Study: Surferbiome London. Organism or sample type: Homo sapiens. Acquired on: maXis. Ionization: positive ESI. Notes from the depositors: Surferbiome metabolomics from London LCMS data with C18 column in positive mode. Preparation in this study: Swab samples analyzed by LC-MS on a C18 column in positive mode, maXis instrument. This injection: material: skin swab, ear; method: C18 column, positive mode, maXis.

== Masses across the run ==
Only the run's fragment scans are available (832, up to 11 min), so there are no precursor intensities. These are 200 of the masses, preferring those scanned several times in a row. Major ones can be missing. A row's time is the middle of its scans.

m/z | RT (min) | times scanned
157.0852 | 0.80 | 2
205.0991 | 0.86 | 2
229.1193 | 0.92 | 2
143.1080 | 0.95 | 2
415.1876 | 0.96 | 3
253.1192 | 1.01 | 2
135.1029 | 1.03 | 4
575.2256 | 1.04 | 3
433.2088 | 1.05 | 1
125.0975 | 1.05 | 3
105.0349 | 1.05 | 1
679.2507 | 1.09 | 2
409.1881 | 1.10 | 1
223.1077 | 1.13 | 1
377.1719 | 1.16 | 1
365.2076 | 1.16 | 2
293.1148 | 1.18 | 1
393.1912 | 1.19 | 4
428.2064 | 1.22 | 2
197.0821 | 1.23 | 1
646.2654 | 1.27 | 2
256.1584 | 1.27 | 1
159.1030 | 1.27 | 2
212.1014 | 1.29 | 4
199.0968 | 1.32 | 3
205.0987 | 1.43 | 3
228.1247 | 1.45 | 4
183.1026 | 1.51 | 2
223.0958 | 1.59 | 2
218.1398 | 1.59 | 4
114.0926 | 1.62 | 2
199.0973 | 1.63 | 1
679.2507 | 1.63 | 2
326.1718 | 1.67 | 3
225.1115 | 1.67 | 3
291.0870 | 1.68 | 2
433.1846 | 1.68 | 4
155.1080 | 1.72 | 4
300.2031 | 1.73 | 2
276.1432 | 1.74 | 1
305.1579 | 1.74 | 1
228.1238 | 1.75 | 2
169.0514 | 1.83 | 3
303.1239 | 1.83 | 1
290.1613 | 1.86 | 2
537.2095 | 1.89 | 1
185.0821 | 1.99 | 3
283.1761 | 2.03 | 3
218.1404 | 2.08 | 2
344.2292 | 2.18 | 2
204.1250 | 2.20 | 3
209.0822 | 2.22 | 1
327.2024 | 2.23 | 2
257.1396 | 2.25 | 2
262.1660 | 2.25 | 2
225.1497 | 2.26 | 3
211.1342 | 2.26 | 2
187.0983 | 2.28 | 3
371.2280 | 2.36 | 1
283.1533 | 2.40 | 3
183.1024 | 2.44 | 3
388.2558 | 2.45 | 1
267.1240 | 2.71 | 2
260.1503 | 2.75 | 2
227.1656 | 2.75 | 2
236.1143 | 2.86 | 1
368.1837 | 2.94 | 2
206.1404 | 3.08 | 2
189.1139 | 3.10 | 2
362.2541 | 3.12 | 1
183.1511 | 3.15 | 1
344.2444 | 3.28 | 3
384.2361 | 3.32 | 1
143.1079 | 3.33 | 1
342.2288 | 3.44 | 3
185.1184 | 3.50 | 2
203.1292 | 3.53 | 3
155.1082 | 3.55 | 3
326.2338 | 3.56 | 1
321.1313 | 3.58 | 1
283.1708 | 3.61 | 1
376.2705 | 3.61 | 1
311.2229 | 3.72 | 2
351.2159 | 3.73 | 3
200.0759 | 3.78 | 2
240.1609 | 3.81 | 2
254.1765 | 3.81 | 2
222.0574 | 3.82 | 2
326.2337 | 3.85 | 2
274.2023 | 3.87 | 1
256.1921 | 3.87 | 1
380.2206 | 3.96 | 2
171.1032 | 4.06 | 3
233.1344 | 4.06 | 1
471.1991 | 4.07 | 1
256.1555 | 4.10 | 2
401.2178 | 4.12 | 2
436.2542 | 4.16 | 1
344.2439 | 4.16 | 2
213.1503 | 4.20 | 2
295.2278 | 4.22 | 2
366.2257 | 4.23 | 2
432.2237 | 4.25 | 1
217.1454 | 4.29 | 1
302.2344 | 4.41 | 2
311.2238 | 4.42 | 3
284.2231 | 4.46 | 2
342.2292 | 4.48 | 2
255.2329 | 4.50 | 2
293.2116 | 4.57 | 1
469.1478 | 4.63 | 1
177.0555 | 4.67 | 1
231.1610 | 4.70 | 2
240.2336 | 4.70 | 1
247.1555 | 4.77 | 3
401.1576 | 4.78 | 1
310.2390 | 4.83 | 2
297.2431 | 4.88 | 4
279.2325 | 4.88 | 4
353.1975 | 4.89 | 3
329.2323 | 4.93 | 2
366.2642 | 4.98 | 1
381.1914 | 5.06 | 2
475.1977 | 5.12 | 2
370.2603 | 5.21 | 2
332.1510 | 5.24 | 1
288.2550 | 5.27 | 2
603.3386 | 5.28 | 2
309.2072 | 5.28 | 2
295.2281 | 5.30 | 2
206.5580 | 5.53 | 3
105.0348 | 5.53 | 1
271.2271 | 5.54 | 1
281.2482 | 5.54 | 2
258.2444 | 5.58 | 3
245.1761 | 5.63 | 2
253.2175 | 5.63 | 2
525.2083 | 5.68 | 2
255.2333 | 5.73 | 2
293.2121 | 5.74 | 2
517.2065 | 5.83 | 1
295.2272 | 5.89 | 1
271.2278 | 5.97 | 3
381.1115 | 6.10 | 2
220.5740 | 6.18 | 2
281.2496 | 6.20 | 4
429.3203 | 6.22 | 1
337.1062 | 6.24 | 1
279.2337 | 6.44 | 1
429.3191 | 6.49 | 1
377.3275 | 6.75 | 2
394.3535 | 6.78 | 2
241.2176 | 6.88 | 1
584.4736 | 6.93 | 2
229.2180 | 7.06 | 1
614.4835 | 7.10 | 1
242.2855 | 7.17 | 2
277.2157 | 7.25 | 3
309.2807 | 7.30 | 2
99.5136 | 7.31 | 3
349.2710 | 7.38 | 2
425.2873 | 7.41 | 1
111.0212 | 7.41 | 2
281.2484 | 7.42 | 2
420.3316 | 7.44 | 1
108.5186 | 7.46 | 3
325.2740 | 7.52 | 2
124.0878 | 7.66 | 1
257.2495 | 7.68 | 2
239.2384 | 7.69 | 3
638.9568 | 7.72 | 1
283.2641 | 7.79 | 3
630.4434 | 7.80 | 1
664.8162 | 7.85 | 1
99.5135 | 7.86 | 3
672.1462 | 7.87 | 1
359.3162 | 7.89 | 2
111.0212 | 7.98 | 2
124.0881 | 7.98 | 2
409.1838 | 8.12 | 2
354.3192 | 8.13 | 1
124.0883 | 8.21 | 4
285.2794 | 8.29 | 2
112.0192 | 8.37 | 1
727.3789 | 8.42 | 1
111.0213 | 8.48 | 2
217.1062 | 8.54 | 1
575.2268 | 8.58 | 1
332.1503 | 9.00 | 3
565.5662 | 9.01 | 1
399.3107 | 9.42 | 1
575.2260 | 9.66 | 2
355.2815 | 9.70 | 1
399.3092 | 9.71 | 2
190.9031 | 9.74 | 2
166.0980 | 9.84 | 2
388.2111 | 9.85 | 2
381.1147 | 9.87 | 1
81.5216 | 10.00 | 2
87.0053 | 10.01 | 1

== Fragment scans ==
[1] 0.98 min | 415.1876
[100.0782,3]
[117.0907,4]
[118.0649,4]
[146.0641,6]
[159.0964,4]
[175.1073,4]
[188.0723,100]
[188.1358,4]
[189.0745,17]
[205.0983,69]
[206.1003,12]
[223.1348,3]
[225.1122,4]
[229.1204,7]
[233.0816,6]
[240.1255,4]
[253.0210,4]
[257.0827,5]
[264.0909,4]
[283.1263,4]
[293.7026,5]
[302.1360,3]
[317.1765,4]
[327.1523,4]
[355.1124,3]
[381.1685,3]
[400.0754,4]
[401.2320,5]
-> Likely formula C22H26N2O6 ([M+H]+, ion C22H27N2O6+).

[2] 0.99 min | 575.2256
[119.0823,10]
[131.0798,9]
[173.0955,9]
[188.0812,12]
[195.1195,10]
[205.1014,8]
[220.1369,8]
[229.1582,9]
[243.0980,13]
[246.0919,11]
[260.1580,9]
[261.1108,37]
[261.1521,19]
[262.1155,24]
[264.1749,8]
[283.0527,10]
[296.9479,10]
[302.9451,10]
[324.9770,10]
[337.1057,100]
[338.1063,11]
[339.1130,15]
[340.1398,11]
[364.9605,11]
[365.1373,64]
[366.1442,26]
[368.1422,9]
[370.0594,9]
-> Likely formula C31H36O9 ([M+Na]+, ion C31H36NaO9+). This scan alone may not settle the call. (p = 0.74).
Assigned peaks:
173.0955 C12H13O+
205.1014 C16H13+
229.1582 C16H21O+
243.0980 C13H16NaO3+
261.1108 C15H17O4+
262.1155 C13H19NaO4+•
337.1057 C20H17O5+
365.1373 C22H21O5+

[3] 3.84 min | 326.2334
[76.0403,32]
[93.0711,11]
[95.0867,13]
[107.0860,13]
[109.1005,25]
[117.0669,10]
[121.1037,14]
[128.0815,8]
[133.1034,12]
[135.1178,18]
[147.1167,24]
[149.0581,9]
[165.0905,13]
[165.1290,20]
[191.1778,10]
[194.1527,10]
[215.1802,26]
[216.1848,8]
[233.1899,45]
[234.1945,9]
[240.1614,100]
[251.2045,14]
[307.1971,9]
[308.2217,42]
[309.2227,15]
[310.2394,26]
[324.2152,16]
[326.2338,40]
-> Likely formula C18H31NO4 ([M+H]+, ion C18H32NO4+).

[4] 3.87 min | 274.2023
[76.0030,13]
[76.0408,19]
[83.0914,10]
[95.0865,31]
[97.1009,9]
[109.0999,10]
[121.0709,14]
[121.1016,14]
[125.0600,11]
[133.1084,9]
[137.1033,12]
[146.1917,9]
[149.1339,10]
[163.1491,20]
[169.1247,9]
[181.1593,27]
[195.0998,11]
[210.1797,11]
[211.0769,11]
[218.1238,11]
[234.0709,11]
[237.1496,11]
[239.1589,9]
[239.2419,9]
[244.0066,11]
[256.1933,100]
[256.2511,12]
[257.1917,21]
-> Likely formula C14H27NO4 ([M+H]+, ion C14H28NO4+).

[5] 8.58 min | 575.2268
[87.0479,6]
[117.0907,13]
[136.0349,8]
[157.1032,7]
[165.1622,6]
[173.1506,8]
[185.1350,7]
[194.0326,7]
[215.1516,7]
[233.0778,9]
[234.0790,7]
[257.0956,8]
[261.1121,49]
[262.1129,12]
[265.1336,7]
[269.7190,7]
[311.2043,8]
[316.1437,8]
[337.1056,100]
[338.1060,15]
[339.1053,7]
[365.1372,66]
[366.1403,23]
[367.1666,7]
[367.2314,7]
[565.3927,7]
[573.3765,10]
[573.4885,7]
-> Likely formula C31H36O9 ([M+Na]+, ion C31H36NaO9+). This scan alone may not settle the call. (p = 0.71).
Assigned peaks:
117.0907 C6H13O2+
165.1622 C12H21+
233.0778 C11H14NaO4+
257.0956 C19H13O+
261.1121 C15H17O4+
337.1056 C20H17O5+
365.1372 C22H21O5+

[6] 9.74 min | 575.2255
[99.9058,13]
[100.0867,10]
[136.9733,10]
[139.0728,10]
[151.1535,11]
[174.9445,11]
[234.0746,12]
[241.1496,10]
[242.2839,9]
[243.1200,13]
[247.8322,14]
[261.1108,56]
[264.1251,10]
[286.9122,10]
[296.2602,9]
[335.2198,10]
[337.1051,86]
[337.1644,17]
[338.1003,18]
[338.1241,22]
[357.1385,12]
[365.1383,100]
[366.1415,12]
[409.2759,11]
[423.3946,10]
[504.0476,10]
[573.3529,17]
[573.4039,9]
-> Likely formula C31H36O9 ([M+Na]+, ion C31H36NaO9+). This scan alone may not settle the call. (p = 0.72).
Assigned peaks:
139.0728 C6H12NaO2+
243.1200 C10H20NaO5+
261.1108 C15H17O4+
337.1644 C18H25O6+
338.1003 C16H18O8+•
365.1383 C22H21O5+

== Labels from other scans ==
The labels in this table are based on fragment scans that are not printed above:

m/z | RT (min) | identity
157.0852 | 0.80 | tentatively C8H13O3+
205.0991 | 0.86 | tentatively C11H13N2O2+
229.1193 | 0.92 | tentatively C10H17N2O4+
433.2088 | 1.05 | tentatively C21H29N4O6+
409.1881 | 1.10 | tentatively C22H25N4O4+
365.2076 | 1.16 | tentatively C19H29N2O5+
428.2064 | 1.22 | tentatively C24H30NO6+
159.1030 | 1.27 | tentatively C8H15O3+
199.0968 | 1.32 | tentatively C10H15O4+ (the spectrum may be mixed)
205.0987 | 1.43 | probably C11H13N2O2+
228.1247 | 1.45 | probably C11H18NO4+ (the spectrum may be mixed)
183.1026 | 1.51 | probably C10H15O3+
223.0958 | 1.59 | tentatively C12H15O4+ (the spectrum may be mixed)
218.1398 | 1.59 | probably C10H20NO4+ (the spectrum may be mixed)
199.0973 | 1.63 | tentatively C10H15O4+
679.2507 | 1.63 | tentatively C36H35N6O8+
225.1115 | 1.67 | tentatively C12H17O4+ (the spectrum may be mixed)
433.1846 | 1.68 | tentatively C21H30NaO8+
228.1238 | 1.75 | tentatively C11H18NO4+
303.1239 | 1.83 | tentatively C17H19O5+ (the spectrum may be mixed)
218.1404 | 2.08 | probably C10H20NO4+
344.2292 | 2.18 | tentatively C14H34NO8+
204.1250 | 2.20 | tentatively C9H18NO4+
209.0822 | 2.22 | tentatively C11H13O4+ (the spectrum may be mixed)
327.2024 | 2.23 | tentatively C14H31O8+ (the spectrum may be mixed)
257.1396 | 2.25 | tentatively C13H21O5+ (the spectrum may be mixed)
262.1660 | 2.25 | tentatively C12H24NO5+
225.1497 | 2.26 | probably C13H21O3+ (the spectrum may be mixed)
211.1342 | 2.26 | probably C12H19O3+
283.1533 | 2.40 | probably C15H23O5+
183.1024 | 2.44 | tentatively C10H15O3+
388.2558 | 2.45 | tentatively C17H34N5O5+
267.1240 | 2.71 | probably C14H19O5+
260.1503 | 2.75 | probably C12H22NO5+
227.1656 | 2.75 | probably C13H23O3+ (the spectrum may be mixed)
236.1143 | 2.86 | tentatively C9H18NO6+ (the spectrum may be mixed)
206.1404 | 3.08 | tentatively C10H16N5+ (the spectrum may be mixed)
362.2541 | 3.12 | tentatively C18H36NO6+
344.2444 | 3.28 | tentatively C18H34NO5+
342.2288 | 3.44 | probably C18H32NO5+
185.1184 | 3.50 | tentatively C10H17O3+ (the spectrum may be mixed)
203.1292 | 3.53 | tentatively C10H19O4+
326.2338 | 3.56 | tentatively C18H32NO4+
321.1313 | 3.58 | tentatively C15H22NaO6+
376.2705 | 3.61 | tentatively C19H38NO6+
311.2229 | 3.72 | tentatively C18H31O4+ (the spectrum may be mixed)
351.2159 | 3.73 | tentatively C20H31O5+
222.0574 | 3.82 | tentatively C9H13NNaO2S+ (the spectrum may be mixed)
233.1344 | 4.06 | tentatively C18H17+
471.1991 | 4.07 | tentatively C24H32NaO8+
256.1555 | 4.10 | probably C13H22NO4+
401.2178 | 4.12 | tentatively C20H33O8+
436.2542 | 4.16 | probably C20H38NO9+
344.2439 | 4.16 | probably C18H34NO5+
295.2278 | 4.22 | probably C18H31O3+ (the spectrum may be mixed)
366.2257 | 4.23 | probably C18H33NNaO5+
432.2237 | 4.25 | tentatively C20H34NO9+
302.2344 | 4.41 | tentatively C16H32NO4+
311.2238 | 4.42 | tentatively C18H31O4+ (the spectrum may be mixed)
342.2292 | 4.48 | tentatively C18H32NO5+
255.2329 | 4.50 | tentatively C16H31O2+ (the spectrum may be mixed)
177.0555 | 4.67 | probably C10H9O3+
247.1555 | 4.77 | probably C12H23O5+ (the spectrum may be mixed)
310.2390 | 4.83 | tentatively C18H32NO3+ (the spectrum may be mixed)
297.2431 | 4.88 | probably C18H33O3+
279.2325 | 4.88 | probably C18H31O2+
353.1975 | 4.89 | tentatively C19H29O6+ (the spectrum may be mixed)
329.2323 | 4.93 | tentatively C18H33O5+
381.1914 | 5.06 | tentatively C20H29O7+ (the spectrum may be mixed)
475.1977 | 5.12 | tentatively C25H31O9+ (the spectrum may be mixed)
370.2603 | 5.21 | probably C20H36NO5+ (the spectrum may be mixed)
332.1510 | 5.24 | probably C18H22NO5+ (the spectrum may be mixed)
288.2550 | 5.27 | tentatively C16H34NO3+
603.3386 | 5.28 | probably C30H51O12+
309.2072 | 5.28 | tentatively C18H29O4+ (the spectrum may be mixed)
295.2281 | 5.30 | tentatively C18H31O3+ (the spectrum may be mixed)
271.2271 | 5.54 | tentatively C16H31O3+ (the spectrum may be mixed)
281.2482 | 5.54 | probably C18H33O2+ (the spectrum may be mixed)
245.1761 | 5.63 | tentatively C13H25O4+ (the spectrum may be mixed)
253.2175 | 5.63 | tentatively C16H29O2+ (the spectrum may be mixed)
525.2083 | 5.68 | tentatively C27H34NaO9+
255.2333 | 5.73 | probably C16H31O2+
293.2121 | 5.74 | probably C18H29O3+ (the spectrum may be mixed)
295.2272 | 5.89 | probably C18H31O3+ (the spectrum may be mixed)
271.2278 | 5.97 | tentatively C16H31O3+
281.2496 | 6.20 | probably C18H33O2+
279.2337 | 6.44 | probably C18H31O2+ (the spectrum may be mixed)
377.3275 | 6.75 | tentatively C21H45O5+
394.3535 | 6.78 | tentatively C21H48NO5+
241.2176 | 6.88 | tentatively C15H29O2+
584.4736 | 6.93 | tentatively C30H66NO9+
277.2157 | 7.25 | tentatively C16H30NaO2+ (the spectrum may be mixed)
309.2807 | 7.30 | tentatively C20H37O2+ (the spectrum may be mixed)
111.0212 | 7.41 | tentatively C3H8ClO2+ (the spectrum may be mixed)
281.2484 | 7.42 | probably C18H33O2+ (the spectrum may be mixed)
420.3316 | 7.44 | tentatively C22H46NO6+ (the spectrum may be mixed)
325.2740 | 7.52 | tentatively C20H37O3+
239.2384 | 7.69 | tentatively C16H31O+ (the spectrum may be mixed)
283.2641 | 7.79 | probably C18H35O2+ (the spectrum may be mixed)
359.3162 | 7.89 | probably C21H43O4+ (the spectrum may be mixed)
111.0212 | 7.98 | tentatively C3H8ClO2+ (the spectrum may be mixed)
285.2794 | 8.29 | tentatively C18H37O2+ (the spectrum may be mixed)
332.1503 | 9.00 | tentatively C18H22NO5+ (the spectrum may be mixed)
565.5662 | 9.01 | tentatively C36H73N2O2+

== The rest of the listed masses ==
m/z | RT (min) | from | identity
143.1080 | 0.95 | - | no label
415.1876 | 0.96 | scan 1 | probably C22H26N2O6 [M+H]+
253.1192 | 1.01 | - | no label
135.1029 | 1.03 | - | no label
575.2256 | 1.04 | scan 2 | probably C31H36O9 [M+Na]+
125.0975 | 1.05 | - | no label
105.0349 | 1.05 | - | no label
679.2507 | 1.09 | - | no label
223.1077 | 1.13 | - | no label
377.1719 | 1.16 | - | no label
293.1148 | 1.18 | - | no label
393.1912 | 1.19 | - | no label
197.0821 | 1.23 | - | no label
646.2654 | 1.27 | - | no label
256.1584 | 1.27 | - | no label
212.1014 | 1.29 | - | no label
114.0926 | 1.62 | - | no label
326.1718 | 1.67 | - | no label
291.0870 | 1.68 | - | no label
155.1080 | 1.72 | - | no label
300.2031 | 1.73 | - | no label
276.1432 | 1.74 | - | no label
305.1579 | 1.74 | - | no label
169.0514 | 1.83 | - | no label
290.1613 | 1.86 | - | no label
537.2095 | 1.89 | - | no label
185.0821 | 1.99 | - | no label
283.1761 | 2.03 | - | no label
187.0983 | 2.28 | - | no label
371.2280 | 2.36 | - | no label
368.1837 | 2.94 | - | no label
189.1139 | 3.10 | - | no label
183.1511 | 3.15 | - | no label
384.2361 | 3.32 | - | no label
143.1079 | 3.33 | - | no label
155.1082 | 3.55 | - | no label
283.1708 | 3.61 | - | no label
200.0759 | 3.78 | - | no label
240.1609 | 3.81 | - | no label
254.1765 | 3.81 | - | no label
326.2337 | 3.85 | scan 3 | probably C18H31NO4 [M+H]+
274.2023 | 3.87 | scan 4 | probably C14H27NO4 [M+H]+
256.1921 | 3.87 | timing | probably [M+H-H2O]+ of the molecule that gives 274.2023 (C14H27NO4)
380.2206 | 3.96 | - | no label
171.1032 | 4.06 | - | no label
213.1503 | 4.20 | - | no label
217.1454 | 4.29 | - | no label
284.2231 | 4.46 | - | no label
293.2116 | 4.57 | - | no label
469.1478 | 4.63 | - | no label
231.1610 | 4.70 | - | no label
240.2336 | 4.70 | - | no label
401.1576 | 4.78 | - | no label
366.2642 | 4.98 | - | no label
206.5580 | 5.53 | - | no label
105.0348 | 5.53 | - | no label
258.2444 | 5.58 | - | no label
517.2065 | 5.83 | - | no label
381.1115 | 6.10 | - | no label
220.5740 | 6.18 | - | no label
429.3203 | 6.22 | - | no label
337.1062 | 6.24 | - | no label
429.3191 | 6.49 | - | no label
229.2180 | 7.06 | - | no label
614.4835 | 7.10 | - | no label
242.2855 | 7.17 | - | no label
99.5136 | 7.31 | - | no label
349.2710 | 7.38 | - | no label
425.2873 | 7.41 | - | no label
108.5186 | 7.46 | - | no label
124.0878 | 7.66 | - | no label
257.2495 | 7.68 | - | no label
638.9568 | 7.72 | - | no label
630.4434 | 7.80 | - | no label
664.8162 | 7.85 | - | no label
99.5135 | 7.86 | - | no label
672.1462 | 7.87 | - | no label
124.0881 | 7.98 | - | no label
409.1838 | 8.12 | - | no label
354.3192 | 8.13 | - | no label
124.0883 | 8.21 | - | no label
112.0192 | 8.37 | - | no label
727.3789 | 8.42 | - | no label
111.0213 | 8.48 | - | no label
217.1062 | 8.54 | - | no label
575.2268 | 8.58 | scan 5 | probably C31H36O9 [M+Na]+
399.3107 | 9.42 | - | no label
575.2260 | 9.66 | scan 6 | probably C31H36O9 [M+Na]+
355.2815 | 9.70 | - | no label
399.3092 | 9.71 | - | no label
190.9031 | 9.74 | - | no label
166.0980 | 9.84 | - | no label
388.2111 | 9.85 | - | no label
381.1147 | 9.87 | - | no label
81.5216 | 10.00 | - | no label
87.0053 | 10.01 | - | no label